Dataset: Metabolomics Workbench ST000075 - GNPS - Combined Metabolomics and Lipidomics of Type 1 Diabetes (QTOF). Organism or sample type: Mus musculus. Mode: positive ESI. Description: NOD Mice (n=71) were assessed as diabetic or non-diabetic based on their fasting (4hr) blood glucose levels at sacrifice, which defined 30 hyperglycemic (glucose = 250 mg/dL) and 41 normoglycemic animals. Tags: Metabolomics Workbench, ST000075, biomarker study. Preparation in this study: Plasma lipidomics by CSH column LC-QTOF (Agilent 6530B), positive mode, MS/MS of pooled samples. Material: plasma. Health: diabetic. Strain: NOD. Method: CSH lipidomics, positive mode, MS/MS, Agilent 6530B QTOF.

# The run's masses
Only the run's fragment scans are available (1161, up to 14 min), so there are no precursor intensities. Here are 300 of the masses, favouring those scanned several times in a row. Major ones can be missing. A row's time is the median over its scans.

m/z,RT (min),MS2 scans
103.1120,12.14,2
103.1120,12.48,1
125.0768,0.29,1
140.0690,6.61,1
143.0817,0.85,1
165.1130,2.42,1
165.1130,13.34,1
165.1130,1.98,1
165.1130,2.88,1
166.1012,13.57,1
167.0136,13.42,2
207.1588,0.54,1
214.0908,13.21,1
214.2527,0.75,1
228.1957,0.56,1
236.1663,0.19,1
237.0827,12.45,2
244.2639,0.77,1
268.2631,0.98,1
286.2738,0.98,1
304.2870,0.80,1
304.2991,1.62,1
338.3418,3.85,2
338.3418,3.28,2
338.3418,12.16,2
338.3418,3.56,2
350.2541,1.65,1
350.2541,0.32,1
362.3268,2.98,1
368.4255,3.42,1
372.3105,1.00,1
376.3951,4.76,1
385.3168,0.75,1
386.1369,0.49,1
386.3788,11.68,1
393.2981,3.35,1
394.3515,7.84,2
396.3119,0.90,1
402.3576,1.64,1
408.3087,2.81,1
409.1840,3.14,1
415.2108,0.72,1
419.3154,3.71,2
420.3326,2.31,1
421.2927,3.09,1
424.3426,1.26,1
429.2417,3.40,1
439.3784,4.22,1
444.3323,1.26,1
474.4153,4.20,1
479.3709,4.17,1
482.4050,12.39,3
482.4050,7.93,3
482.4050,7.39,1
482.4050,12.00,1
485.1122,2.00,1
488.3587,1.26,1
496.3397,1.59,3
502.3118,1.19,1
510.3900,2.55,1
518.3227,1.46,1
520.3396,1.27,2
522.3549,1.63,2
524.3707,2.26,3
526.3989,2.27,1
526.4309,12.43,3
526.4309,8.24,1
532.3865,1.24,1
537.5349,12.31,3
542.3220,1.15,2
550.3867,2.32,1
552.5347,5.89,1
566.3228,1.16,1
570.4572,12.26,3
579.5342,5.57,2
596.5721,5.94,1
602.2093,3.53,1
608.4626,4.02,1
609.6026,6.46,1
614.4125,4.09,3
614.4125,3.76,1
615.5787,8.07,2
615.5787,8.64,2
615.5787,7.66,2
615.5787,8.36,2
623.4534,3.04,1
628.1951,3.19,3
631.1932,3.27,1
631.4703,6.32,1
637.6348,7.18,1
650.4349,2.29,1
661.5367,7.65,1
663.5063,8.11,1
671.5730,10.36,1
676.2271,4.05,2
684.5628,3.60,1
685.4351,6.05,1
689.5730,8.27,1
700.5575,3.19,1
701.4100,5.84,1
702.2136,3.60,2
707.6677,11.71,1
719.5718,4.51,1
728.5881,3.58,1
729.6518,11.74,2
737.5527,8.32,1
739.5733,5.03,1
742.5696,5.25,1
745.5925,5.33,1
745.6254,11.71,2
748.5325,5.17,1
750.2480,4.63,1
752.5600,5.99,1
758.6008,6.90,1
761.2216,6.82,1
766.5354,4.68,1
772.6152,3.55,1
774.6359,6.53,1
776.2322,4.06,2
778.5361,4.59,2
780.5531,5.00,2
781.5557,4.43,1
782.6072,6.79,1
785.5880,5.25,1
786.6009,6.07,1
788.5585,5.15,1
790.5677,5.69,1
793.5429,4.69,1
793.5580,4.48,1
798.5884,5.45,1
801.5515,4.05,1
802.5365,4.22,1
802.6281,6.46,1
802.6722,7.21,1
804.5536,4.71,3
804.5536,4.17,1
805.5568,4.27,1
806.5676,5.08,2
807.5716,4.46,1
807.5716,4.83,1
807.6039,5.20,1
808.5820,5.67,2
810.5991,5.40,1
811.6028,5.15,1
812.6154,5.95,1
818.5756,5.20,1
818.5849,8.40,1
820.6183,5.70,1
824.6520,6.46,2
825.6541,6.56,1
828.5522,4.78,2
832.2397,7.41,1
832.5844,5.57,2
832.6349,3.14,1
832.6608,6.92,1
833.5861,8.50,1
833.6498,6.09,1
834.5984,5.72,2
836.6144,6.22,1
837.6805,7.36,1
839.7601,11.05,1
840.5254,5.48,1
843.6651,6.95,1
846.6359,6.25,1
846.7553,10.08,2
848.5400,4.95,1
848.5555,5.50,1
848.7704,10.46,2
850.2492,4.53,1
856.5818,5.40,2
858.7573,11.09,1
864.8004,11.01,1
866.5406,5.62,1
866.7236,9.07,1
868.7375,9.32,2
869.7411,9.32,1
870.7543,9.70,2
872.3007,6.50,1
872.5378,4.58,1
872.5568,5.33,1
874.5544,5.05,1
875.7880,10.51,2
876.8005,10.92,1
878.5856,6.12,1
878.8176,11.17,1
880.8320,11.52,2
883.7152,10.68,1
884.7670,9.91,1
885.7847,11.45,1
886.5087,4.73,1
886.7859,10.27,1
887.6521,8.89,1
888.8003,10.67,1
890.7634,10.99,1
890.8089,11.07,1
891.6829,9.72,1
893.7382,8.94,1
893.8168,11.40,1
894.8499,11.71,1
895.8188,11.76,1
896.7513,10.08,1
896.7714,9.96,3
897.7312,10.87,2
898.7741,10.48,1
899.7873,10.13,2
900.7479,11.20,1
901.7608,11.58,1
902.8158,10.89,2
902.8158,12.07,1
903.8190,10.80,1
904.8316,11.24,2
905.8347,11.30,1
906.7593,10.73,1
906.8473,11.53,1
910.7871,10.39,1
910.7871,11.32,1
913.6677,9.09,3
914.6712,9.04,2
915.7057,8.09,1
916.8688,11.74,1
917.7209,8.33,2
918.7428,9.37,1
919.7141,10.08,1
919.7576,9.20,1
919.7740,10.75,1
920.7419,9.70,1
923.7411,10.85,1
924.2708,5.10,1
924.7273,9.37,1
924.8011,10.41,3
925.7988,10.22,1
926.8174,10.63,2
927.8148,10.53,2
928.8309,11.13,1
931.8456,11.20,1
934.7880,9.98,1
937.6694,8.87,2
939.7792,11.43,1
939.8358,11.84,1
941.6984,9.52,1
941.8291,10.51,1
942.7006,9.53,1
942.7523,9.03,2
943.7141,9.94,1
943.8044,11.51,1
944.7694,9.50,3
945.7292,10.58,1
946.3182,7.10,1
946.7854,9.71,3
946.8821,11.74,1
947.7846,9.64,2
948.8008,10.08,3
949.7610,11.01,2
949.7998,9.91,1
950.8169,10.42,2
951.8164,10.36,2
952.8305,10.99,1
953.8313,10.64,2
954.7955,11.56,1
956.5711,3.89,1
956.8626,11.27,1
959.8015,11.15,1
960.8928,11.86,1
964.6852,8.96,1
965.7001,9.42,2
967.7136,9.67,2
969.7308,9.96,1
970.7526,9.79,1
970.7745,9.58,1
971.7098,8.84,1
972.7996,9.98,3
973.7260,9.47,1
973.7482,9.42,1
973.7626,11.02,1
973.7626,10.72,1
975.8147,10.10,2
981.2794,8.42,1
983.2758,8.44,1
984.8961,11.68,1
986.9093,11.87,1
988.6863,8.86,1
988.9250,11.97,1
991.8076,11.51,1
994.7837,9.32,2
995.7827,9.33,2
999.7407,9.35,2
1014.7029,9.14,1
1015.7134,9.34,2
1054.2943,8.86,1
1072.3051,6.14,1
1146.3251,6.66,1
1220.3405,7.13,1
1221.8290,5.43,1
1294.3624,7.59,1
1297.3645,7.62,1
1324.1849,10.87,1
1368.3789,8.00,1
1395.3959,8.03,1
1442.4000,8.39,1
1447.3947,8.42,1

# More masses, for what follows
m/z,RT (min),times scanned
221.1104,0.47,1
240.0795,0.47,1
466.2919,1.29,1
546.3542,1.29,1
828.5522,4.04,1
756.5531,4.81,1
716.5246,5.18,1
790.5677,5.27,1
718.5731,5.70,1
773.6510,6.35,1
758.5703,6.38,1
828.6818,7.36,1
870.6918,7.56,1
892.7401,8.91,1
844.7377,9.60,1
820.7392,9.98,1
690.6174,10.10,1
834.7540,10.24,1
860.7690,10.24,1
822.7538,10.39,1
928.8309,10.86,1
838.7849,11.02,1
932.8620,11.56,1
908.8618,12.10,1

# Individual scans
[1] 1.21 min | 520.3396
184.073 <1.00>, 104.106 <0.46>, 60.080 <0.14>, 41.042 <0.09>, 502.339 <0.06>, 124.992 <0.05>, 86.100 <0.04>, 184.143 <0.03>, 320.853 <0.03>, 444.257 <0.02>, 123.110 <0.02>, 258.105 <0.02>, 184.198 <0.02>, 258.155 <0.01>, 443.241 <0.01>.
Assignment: LPC 18:2, C26H50NO7P, [M+H]+; lysophosphatidylcholine by its class-specific fragments.
Assigned peaks:
- 104.106 C5H14NO+
- 184.073 C5H15NO4P+

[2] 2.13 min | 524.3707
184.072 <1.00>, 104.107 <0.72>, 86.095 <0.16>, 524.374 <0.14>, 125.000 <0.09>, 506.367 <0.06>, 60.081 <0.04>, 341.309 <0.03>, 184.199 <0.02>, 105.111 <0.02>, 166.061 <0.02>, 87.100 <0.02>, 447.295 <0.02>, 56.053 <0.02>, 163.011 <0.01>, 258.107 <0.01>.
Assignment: Fragments are those of a lysophosphatidylcholine. Mass fits LPC 18:0, C26H54NO7P, as [M+H]+.
Assigned peaks:
- 104.107 C5H14NO+
- 125.000 C2H6O4P+
- 524.374 C26H55NO7P+ precursor

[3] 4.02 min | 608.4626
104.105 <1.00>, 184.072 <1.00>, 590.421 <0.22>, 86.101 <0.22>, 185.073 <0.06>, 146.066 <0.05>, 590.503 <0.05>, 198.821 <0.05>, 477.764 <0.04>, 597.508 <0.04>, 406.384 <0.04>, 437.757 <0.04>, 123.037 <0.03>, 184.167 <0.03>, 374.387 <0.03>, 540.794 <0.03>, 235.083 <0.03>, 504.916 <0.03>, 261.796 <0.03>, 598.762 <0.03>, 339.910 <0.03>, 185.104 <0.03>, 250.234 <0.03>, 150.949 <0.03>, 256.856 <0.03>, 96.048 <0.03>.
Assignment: Fragments are those of a lysophosphatidylcholine. Mass fits LPC 24:0, C32H66NO7P, as [M+H]+.

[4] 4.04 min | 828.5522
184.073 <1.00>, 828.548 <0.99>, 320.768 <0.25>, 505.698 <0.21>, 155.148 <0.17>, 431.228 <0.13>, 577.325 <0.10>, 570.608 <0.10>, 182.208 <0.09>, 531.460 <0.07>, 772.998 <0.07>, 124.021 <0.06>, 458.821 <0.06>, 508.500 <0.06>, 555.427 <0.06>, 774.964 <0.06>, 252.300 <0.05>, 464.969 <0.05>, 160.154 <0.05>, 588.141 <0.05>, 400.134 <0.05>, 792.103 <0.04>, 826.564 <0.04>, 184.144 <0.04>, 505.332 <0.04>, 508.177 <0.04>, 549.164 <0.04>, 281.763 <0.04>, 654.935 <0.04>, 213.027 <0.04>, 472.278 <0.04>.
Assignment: phosphatidylcholine; PC 40:9; C48H78NO8P; [M+H]+.
Assigned peaks:
- 184.073 C5H15NO4P+
- 505.332 C33H45O4+
- 828.548 C48H79NO8P+ precursor

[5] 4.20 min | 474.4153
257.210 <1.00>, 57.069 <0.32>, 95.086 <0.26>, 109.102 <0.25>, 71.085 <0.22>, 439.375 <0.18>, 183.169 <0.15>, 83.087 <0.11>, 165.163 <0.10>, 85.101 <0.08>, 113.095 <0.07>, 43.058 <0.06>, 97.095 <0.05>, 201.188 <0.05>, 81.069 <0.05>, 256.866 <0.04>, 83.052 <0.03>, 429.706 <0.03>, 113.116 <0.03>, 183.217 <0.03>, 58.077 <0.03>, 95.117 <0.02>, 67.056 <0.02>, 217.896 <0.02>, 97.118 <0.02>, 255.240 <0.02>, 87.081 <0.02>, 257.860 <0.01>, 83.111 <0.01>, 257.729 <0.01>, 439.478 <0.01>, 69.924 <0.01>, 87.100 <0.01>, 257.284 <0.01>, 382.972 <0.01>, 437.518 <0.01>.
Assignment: The fragments point to diacylglycerol: DG 12:0_12:0, C27H52O5, [M+NH4]+. The spectrum gives chain length, not branching or attachment site.
Assigned peaks:
- 57.069 C4H9+
- 71.085 C5H11+
- 81.069 C6H9+
- 85.101 C6H13+
- 95.086 C7H11+
- 113.095 C7H13O+
- 165.163 C12H21+
- 257.210 C15H29O3+

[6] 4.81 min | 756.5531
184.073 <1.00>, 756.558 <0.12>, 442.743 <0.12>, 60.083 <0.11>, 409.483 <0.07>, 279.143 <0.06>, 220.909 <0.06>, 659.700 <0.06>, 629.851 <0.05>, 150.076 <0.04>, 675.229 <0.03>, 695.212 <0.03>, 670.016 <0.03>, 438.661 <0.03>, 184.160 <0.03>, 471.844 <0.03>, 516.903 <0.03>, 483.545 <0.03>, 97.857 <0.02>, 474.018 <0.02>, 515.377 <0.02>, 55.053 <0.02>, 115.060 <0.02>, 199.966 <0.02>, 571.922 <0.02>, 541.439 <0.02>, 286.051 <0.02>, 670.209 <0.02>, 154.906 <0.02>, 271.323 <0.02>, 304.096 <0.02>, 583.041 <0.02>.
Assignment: [M+H]+ of PC 34:3, C42H78NO8P (rule-based lipid annotation).
Assigned peaks:
- 150.076 C5H12NO4+
- 184.073 C5H15NO4P+
- 756.558 C42H79NO8P+ precursor

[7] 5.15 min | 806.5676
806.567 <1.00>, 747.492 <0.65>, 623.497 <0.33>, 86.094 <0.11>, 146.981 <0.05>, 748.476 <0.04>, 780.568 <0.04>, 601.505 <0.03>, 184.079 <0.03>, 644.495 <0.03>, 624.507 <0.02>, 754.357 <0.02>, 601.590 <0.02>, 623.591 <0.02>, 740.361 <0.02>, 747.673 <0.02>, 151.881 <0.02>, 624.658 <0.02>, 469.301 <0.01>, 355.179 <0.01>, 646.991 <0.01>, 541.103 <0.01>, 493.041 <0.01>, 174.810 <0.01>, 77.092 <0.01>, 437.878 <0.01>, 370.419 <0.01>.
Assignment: Probably PC 36:3, C44H82NO8P, as [M+Na]+.
Assigned peaks:
- 146.981 C2H5NaO4P+
- 747.492 C41H73NaO8P+ loss of C3H9N
- 806.567 C44H82NNaO8P+ precursor

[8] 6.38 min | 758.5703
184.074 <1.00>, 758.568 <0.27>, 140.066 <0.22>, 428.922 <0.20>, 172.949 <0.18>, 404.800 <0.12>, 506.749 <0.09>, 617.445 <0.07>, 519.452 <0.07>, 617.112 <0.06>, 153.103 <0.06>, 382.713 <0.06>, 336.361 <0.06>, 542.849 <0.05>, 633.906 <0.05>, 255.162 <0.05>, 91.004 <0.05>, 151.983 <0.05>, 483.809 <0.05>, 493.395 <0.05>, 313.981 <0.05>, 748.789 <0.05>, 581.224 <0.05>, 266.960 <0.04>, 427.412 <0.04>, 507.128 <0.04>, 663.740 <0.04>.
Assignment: Level 3: PC 34:2 | C42H80NO8P | [M+H]+.
Assigned peaks:
- 336.361 C23H46N+
- 427.412 C27H55O3+
- 519.452 C30H64O4P+
- 758.568 C42H81NO8P+ precursor

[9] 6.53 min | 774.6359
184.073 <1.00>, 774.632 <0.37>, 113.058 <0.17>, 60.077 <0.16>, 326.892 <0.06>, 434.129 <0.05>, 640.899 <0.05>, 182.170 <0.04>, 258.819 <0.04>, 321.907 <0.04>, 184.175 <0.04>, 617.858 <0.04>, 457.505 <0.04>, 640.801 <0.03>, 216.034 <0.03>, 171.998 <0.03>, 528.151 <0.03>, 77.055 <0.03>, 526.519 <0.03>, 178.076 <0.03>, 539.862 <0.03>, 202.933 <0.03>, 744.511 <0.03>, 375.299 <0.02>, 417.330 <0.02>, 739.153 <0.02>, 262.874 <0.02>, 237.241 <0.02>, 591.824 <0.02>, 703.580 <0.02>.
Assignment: Lipid: PC O-36:1 (C44H88NO7P, [M+H]+).
Assigned peaks:
- 184.073 C5H15NO4P+
- 774.632 C44H89NO7P+ precursor

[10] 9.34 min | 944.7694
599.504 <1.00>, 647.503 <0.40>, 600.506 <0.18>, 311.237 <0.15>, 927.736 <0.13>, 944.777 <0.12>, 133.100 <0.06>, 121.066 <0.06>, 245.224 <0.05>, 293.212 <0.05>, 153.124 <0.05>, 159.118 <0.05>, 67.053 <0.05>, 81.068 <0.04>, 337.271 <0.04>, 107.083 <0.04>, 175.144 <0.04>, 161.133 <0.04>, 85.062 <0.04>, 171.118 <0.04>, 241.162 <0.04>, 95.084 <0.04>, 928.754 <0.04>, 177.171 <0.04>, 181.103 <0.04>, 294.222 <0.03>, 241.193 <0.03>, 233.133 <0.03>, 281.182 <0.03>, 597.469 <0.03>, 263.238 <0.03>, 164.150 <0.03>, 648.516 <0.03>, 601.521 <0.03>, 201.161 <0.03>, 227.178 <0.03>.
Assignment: triacylglycerol; TG 58:10; C61H98O6; [M+NH4]+.
Assigned peaks:
- 67.053 C5H7+
- 159.118 C12H15+
- 161.133 C12H17+
- 293.212 C18H29O3+
- 311.237 C22H31O+
- 599.504 C39H67O4+
- 647.503 C43H67O4+
- 944.777 C61H102NO6+ precursor

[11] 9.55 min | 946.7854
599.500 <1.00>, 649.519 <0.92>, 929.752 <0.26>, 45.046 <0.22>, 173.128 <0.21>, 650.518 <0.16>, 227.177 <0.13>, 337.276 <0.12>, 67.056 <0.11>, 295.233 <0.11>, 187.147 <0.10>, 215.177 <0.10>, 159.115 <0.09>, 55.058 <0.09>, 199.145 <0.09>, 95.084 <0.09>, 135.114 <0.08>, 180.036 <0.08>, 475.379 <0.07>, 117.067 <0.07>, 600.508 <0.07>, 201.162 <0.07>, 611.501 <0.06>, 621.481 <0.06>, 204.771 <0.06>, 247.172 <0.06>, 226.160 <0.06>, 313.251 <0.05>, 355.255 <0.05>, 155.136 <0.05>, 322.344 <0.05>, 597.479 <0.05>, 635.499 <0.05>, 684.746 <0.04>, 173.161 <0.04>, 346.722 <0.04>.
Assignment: triacylglycerol; TG 58:9; C61H100O6; [M+NH4]+.
Assigned peaks:
- 187.147 C14H19+
- 226.160 C16H20N+
- 337.276 C24H35N+•
- 475.379 C30H51O4+
- 599.500 C39H67O4+
- 611.501 C40H67O4+
- 649.519 C43H69O4+

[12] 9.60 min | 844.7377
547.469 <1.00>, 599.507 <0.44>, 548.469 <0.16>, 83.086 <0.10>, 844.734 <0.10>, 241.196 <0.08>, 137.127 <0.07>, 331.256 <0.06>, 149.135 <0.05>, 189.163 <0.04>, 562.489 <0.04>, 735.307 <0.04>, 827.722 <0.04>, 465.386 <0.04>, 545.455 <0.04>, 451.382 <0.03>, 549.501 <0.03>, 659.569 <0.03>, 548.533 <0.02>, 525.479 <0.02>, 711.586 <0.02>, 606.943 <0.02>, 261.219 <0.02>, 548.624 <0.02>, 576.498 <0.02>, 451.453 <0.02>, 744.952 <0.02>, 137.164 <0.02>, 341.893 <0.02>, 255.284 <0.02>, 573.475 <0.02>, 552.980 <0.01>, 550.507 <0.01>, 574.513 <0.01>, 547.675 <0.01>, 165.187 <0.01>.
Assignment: triacylglycerol; TG 50:4; C53H94O6; [M+NH4]+. Only the total of carbons and double bonds is known.
Assigned peaks:
- 83.086 C6H11+
- 189.163 C14H21+
- 241.196 C18H25+
- 548.469 C34H62NO4+
- 844.734 C53H98NO6+ precursor

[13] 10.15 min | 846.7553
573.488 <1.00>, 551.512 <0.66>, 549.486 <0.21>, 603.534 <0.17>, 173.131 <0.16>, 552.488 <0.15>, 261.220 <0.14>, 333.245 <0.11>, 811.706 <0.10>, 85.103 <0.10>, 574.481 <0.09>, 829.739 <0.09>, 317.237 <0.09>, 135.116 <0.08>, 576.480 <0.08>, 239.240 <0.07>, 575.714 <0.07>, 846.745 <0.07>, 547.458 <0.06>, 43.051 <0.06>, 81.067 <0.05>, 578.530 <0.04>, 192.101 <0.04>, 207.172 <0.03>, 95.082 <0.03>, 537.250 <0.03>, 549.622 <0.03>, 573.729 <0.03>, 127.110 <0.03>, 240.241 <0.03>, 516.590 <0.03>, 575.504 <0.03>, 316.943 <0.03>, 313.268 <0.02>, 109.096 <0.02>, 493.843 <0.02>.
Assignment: [M+NH4]+ of TG 50:3, C53H96O6 (rule-based lipid annotation).
Assigned peaks:
- 135.116 C10H15+
- 261.220 C18H29O+
- 333.245 C24H31N+•
- 549.486 C35H65O4+
- 573.488 C37H65O4+
- 574.481 C36H64NO4+
- 603.534 C39H71O4+
- 846.745 C53H100NO6+ precursor

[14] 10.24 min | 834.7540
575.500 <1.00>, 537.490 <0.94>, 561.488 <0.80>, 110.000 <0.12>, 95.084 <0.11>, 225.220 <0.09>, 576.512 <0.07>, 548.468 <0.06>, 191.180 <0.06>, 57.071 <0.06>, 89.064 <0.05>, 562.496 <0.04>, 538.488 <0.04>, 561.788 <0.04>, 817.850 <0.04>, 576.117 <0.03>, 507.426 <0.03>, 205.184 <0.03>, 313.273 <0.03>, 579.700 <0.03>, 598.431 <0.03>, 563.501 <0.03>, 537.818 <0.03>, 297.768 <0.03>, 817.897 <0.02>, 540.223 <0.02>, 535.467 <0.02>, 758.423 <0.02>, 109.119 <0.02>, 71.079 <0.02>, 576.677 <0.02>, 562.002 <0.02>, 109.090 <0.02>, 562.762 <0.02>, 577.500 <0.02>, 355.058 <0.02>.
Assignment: triacylglycerol; TG 49:2; C52H96O6; [M+NH4]+. Sum composition; the individual chains are not resolved.
Assigned peaks:
- 191.180 C14H23+
- 225.220 C15H29O+
- 537.490 C34H65O4+
- 548.468 C34H62NO4+
- 561.488 C36H65O4+

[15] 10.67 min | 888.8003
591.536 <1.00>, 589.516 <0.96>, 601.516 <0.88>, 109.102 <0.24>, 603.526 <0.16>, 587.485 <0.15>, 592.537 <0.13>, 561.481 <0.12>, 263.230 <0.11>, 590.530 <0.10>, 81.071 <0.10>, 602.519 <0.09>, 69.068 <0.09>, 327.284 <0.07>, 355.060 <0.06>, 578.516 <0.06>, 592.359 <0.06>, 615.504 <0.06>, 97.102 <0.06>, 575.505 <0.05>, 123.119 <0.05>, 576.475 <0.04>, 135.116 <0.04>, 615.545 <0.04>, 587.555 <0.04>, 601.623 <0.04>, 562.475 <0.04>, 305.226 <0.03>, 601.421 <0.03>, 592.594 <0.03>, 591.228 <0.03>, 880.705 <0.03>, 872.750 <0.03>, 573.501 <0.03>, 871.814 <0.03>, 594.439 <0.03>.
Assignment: Level 3: TG 53:3 | C56H102O6 | [M+NH4]+.
Assigned peaks:
- 109.102 C8H13+
- 135.116 C10H15+
- 575.505 C37H67O4+
- 578.516 C36H68NO4+
- 589.516 C38H69O4+
- 591.536 C38H71O4+
- 601.516 C39H69O4+

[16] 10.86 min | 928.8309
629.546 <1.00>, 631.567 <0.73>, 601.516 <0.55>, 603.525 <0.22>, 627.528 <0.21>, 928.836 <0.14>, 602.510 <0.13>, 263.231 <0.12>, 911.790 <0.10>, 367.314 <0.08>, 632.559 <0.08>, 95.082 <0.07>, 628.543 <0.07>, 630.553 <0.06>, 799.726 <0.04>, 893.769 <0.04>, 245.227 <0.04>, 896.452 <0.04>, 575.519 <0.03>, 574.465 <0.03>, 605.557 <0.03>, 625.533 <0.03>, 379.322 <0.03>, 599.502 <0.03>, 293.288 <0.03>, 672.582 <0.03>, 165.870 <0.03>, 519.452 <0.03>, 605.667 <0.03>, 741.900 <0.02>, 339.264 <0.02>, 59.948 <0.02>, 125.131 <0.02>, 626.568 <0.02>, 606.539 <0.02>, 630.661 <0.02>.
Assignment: Level 3: TG 56:4 | C59H106O6 | [M+NH4]+.
Assigned peaks:
- 601.516 C39H69O4+
- 631.567 C41H75O4+
- 632.559 C40H74NO4+
- 928.836 C59H110NO6+ precursor

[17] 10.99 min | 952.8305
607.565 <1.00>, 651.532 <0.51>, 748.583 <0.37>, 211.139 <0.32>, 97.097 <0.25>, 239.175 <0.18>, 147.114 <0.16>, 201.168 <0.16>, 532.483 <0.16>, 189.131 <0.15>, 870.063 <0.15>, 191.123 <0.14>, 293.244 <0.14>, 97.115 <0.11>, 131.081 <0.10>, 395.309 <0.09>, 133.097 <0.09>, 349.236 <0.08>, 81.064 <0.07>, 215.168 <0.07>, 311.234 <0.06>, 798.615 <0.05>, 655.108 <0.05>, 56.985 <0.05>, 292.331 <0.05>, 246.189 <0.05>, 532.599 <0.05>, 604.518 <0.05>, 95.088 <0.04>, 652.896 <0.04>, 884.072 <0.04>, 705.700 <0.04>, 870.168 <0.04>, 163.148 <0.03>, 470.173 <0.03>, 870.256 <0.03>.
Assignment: Level 3: TG 58:6 | C61H106O6 | [M+NH4]+.
Assigned peaks:
- 349.236 C21H33O4+
- 532.483 C35H64O3+•
- 607.565 C39H75O4+
- 651.532 C43H71O4+

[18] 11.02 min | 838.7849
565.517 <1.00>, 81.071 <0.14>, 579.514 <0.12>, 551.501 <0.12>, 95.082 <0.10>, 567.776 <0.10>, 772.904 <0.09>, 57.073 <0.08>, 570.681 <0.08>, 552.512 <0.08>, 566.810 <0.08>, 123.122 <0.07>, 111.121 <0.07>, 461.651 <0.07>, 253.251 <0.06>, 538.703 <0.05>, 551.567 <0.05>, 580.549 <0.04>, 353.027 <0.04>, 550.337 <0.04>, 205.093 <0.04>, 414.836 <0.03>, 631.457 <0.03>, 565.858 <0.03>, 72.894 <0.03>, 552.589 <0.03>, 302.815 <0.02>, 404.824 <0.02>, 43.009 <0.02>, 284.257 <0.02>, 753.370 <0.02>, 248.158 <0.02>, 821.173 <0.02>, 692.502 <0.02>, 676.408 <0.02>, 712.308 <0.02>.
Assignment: Lipid: TG 49:0 (C52H100O6, [M+NH4]+).
Assigned peaks:
- 253.251 C17H33O+
- 551.501 C35H67O4+
- 565.517 C36H69O4+

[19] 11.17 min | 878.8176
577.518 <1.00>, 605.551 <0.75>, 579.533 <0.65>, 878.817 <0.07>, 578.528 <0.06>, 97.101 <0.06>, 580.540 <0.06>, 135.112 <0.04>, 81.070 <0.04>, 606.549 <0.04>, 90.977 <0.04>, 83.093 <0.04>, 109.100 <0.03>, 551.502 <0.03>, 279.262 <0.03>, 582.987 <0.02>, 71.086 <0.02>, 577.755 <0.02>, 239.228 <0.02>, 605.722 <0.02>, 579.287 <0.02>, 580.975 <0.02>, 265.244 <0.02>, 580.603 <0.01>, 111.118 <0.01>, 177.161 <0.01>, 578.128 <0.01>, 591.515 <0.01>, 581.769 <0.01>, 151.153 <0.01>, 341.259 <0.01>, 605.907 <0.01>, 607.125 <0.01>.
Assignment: [M+NH4]+ of TG 52:1, C55H104O6 (rule-based lipid annotation).
Assigned peaks:
- 81.070 C6H9+
- 97.101 C7H13+
- 577.518 C37H69O4+
- 579.533 C37H71O4+
- 605.551 C39H73O4+
- 878.817 C55H108NO6+ precursor

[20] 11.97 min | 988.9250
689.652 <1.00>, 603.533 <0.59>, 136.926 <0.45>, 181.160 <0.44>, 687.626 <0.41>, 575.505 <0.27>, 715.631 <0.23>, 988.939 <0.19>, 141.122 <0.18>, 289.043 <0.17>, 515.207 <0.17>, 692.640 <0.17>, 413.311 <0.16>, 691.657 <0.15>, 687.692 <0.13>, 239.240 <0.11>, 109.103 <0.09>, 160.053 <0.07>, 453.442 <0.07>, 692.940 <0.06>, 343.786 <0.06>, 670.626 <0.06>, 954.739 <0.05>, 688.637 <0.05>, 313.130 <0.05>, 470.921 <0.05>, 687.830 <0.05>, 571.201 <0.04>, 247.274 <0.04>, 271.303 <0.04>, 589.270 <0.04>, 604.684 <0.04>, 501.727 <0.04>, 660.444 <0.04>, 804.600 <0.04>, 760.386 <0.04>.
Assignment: [M+NH4]+ of TG 60:2, C63H118O6 (rule-based lipid annotation). Sum composition; the individual chains are not resolved.
Assigned peaks:
- 181.160 C12H21O+
- 575.505 C37H67O4+
- 603.533 C39H71O4+
- 687.626 C45H83O4+

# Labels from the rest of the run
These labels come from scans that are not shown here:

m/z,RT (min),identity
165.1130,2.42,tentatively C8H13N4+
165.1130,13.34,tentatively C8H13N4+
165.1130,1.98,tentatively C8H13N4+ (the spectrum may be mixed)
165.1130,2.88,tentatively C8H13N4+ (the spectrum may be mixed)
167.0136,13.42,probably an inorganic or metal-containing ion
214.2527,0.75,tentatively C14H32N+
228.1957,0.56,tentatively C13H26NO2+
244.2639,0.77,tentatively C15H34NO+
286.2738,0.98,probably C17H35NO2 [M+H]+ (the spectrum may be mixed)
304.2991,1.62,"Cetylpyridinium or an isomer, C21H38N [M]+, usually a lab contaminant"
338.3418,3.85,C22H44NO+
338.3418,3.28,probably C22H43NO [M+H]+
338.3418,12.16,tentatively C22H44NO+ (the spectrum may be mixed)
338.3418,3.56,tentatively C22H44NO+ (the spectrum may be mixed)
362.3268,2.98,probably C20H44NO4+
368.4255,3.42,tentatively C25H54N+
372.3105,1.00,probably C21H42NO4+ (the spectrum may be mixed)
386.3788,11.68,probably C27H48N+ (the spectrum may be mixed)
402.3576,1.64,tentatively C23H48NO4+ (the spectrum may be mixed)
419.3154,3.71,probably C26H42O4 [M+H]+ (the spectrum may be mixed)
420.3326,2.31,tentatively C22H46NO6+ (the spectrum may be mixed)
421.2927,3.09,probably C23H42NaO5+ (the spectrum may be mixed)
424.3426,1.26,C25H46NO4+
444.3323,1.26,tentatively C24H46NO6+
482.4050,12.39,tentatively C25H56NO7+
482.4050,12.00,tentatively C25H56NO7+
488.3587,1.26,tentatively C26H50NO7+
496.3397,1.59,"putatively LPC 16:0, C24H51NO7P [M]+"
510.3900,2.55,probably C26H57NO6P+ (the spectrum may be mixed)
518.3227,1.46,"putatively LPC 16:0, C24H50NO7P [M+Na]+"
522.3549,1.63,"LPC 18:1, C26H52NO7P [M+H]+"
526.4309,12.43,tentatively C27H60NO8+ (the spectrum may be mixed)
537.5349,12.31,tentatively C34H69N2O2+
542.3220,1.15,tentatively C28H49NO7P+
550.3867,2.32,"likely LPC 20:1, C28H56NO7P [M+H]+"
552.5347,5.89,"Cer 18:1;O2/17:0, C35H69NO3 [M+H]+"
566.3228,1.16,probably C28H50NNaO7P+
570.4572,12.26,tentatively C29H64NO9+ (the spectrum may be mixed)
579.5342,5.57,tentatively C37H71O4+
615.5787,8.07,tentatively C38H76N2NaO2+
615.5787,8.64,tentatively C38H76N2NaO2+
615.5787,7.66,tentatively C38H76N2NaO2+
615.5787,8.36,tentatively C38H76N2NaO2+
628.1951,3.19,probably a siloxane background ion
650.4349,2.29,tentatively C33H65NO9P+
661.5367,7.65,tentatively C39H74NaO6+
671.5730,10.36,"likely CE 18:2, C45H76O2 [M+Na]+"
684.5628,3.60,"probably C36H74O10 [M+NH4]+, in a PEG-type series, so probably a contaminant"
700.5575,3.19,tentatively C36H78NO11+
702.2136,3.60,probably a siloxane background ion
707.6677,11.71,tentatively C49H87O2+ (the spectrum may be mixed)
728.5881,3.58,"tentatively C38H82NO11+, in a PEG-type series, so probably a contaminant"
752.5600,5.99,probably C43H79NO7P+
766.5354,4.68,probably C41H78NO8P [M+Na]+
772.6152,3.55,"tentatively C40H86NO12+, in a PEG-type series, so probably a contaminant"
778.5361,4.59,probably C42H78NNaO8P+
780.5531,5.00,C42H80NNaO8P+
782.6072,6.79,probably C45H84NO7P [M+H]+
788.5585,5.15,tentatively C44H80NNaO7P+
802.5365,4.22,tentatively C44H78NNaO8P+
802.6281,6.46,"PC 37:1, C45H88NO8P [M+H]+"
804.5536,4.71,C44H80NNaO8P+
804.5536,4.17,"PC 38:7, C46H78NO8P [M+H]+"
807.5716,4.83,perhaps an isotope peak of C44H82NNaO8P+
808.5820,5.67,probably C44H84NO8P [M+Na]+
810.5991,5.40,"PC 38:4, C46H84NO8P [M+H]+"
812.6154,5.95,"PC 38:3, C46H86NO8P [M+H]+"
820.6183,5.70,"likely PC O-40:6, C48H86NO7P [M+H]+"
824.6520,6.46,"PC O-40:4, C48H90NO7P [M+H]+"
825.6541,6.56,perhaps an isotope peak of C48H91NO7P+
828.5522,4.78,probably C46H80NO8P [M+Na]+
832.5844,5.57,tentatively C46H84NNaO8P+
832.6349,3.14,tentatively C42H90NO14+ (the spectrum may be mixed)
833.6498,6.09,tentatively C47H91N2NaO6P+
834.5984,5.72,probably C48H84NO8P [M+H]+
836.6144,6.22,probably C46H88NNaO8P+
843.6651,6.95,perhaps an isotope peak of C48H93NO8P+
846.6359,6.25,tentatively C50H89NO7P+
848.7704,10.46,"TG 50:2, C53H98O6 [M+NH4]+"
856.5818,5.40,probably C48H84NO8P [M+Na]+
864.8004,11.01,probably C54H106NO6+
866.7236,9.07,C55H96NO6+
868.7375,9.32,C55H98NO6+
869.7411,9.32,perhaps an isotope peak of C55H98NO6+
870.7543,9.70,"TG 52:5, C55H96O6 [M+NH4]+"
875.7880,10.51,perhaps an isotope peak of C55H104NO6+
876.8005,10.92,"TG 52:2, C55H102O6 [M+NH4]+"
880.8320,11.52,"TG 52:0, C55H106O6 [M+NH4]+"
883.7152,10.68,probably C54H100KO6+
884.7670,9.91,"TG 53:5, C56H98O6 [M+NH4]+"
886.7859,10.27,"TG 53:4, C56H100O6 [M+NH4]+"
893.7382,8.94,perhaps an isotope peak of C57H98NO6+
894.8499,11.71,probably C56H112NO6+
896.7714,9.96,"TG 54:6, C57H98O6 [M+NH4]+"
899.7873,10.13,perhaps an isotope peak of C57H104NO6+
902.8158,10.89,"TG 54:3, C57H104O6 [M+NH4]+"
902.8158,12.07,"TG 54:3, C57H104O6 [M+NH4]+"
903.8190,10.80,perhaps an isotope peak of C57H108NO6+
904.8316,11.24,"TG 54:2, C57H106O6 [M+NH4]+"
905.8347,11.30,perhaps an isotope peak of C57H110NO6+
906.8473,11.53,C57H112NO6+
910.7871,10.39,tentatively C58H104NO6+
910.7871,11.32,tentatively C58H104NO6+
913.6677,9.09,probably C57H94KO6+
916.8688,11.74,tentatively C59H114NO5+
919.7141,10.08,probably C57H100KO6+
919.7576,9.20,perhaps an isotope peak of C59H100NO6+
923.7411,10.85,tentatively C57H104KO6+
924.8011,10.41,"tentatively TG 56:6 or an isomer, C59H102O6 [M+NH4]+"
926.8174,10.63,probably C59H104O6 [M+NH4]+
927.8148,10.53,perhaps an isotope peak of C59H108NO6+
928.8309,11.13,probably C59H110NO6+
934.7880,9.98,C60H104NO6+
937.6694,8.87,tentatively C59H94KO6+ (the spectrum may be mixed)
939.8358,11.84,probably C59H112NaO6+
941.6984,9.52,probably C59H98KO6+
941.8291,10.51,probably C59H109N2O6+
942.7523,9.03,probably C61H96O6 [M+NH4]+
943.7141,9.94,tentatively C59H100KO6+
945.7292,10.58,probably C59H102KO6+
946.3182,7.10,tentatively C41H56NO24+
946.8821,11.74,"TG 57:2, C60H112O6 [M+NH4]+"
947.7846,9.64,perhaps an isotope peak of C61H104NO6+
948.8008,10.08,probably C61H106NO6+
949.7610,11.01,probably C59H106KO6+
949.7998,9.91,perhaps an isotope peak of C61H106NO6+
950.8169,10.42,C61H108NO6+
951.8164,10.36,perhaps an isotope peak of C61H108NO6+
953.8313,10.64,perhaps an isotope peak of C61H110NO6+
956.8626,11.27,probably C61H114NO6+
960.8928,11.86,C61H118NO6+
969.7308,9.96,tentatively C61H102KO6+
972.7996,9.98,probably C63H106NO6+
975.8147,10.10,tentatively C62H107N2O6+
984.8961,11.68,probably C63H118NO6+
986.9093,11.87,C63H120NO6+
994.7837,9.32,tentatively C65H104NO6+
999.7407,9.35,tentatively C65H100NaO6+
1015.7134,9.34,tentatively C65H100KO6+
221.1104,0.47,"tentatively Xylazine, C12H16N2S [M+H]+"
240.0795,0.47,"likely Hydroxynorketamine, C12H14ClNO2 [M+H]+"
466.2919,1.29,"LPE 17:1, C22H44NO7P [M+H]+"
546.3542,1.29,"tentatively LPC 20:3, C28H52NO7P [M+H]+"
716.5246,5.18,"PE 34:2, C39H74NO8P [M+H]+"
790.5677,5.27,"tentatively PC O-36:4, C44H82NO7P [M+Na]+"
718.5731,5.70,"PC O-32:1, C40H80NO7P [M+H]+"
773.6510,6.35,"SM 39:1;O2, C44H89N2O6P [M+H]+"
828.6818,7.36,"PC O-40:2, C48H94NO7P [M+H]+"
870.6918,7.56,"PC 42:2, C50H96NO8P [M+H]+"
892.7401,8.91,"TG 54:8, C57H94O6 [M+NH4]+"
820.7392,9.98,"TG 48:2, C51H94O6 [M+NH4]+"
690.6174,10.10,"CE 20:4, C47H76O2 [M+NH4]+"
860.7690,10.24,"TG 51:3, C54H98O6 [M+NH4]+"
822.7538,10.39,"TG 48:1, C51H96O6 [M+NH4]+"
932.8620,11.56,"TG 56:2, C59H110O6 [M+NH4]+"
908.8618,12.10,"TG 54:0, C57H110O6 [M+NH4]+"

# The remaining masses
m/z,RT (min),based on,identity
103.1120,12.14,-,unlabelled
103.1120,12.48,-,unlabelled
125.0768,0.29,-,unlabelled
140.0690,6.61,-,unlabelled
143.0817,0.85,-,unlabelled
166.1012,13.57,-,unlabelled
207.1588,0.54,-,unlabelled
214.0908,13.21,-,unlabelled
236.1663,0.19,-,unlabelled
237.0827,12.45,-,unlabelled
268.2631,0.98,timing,probably [M+H-H2O]+ of the molecule that gives 286.2738 (C17H35NO2)
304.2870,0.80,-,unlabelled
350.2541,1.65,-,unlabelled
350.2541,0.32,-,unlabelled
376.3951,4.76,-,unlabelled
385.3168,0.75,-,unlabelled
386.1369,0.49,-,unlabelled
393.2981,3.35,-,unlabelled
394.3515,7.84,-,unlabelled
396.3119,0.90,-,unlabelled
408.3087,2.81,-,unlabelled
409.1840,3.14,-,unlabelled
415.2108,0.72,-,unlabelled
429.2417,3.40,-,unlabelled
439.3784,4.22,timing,probably [M+H-H2O]+ of the molecule that gives 474.4153 (DG 12:0_12:0)
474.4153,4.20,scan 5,"DG 12:0_12:0, C27H52O5 [M+NH4]+"
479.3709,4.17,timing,probably [M+Na]+ of the molecule that gives 474.4153 (DG 12:0_12:0)
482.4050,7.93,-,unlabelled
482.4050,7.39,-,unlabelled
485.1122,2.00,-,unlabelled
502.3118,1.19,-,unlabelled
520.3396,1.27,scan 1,"LPC 18:2, C26H50NO7P [M+H]+"
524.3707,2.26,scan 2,"LPC 18:0, C26H54NO7P [M+H]+"
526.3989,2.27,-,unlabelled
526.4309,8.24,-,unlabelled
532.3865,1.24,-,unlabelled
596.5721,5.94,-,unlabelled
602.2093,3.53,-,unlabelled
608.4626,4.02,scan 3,"LPC 24:0, C32H66NO7P [M+H]+"
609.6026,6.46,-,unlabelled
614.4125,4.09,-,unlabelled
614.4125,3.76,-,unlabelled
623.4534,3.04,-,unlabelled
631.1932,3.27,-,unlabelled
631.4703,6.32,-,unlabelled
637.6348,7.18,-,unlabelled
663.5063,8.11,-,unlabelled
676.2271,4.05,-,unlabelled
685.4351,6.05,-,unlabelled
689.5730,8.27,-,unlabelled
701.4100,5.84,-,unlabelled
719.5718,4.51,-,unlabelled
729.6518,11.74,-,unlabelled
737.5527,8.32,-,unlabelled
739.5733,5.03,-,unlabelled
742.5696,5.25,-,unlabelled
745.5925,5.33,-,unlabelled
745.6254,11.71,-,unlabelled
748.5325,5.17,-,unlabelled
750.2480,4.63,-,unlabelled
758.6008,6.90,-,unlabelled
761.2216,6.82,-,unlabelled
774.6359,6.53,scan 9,"PC O-36:1, C44H88NO7P [M+H]+"
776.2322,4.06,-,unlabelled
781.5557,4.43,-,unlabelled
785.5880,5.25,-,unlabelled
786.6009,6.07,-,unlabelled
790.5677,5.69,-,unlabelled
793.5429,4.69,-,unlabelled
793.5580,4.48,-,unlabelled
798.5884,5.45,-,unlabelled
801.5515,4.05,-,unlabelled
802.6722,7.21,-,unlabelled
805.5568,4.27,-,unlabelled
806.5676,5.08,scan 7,"likely PC 36:3, C44H82NO8P [M+Na]+"
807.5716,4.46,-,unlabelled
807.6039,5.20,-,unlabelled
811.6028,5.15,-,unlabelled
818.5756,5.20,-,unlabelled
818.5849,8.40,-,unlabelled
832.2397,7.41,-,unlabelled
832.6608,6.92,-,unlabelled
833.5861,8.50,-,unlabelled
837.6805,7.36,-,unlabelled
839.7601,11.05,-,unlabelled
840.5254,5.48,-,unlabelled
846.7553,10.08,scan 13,"TG 50:3, C53H96O6 [M+NH4]+"
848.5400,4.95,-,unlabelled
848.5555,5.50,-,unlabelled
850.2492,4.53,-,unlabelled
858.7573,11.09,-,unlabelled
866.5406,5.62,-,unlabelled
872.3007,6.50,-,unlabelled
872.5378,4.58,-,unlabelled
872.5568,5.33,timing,probably [M+K]+ of the molecule that gives 856.5818 (C48H84NO8P)
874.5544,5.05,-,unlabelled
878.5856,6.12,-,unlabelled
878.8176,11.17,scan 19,"TG 52:1, C55H104O6 [M+NH4]+"
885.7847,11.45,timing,probably [M+Na]+ of the molecule that gives 880.8320 (TG 52:0)
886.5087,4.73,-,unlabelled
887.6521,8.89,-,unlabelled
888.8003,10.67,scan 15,"TG 53:3, C56H102O6 [M+NH4]+"
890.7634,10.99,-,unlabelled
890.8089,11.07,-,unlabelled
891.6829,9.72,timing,probably [M+K]+ of the molecule that gives 870.7543 (TG 52:5)
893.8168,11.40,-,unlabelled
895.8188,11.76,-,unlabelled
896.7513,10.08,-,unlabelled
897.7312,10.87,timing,probably [M+K]+ of the molecule that gives 876.8005 (TG 52:2)
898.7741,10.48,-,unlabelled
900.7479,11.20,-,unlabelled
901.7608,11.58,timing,probably [M+K]+ of the molecule that gives 880.8320 (TG 52:0)
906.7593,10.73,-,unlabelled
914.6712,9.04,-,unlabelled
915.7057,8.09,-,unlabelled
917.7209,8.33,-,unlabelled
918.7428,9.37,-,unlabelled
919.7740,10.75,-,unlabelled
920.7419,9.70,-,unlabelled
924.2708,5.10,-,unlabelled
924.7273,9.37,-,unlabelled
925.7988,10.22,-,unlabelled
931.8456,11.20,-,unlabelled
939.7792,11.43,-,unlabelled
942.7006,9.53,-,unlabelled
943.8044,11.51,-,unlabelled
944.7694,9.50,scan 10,"TG 58:10, C61H98O6 [M+NH4]+"
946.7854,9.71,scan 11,"TG 58:9, C61H100O6 [M+NH4]+"
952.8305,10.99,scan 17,"TG 58:6, C61H106O6 [M+NH4]+"
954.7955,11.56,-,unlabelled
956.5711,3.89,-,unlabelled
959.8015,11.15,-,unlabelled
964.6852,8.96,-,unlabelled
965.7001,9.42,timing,probably [M+K]+ of the molecule that gives 944.7694 (TG 58:10)
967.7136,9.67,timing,probably [M+K]+ of the molecule that gives 946.7854 (TG 58:9)
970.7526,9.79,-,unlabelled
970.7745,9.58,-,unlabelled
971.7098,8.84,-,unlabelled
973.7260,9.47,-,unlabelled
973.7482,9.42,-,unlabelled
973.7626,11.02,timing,probably [M+K]+ of the molecule that gives 952.8305 (TG 58:6)
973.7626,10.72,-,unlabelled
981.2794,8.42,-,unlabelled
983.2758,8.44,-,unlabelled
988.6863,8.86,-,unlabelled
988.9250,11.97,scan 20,"TG 60:2, C63H118O6 [M+NH4]+"
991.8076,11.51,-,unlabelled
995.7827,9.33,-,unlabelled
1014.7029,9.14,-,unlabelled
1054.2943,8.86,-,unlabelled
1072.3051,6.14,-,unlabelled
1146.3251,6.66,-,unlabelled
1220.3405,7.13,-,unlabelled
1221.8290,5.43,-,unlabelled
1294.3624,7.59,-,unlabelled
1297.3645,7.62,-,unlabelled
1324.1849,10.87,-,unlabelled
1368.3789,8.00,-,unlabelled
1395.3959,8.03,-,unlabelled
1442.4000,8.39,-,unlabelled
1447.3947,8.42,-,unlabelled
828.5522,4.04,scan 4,"PC 40:9, C48H78NO8P [M+H]+"
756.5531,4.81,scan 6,"PC 34:3, C42H78NO8P [M+H]+"
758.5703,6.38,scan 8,"PC 34:2, C42H80NO8P [M+H]+"
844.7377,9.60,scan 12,"TG 50:4, C53H94O6 [M+NH4]+"
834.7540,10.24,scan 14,"TG 49:2, C52H96O6 [M+NH4]+"
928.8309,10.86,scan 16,"TG 56:4, C59H106O6 [M+NH4]+"
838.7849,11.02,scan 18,"TG 49:0, C52H100O6 [M+NH4]+"

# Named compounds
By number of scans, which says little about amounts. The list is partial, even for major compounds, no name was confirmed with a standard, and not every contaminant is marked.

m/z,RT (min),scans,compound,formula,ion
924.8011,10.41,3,tentatively TG 56:6 or an isomer,C59H102O6,[M+NH4]+
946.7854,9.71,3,TG 58:9,C61H100O6,[M+NH4]+
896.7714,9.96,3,TG 54:6,C57H98O6,[M+NH4]+
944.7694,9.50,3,TG 58:10,C61H98O6,[M+NH4]+
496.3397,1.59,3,putatively LPC 16:0,C24H51NO7P,[M]+
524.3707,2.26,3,LPC 18:0,C26H54NO7P,[M+H]+
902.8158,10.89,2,TG 54:3,C57H104O6,[M+NH4]+
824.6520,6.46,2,PC O-40:4,C48H90NO7P,[M+H]+
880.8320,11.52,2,TG 52:0,C55H106O6,[M+NH4]+
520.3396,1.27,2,LPC 18:2,C26H50NO7P,[M+H]+
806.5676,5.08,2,likely PC 36:3,C44H82NO8P,[M+Na]+
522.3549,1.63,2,LPC 18:1,C26H52NO7P,[M+H]+
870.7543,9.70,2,TG 52:5,C55H96O6,[M+NH4]+
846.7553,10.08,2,TG 50:3,C53H96O6,[M+NH4]+
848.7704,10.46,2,TG 50:2,C53H98O6,[M+NH4]+
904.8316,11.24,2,TG 54:2,C57H106O6,[M+NH4]+
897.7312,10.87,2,TG 52:2,C55H102O6,probably [M+K]+
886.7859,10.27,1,TG 53:4,C56H100O6,[M+NH4]+
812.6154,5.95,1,PC 38:3,C46H86NO8P,[M+H]+
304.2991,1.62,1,"Cetylpyridinium or an isomer, usually a lab contaminant",C21H38N,[M]+
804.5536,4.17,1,PC 38:7,C46H78NO8P,[M+H]+
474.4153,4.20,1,DG 12:0_12:0,C27H52O5,[M+NH4]+
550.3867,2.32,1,likely LPC 20:1,C28H56NO7P,[M+H]+
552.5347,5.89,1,Cer 18:1;O2/17:0,C35H69NO3,[M+H]+
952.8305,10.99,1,TG 58:6,C61H106O6,[M+NH4]+
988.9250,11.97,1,TG 60:2,C63H118O6,[M+NH4]+
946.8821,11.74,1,TG 57:2,C60H112O6,[M+NH4]+
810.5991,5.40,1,PC 38:4,C46H84NO8P,[M+H]+
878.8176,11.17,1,TG 52:1,C55H104O6,[M+NH4]+
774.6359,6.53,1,PC O-36:1,C44H88NO7P,[M+H]+
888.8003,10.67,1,TG 53:3,C56H102O6,[M+NH4]+
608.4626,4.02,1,LPC 24:0,C32H66NO7P,[M+H]+
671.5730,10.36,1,likely CE 18:2,C45H76O2,[M+Na]+
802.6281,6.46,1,PC 37:1,C45H88NO8P,[M+H]+
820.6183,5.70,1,likely PC O-40:6,C48H86NO7P,[M+H]+
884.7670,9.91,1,TG 53:5,C56H98O6,[M+NH4]+
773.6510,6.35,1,SM 39:1;O2,C44H89N2O6P,[M+H]+
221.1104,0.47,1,tentatively Xylazine,C12H16N2S,[M+H]+
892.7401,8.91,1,TG 54:8,C57H94O6,[M+NH4]+
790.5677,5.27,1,tentatively PC O-36:4,C44H82NO7P,[M+Na]+
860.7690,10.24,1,TG 51:3,C54H98O6,[M+NH4]+
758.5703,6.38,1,PC 34:2,C42H80NO8P,[M+H]+
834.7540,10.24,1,TG 49:2,C52H96O6,[M+NH4]+
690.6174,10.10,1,CE 20:4,C47H76O2,[M+NH4]+
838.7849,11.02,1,TG 49:0,C52H100O6,[M+NH4]+
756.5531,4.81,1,PC 34:3,C42H78NO8P,[M+H]+
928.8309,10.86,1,TG 56:4,C59H106O6,[M+NH4]+
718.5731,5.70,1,PC O-32:1,C40H80NO7P,[M+H]+
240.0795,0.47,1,likely Hydroxynorketamine,C12H14ClNO2,[M+H]+
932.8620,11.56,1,TG 56:2,C59H110O6,[M+NH4]+
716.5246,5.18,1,PE 34:2,C39H74NO8P,[M+H]+
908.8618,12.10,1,TG 54:0,C57H110O6,[M+NH4]+
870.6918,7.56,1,PC 42:2,C50H96NO8P,[M+H]+
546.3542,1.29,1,tentatively LPC 20:3,C28H52NO7P,[M+H]+
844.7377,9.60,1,TG 50:4,C53H94O6,[M+NH4]+
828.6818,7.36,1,PC O-40:2,C48H94NO7P,[M+H]+
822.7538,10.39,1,TG 48:1,C51H96O6,[M+NH4]+
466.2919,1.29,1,LPE 17:1,C22H44NO7P,[M+H]+
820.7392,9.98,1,TG 48:2,C51H94O6,[M+NH4]+
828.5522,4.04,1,PC 40:9,C48H78NO8P,[M+H]+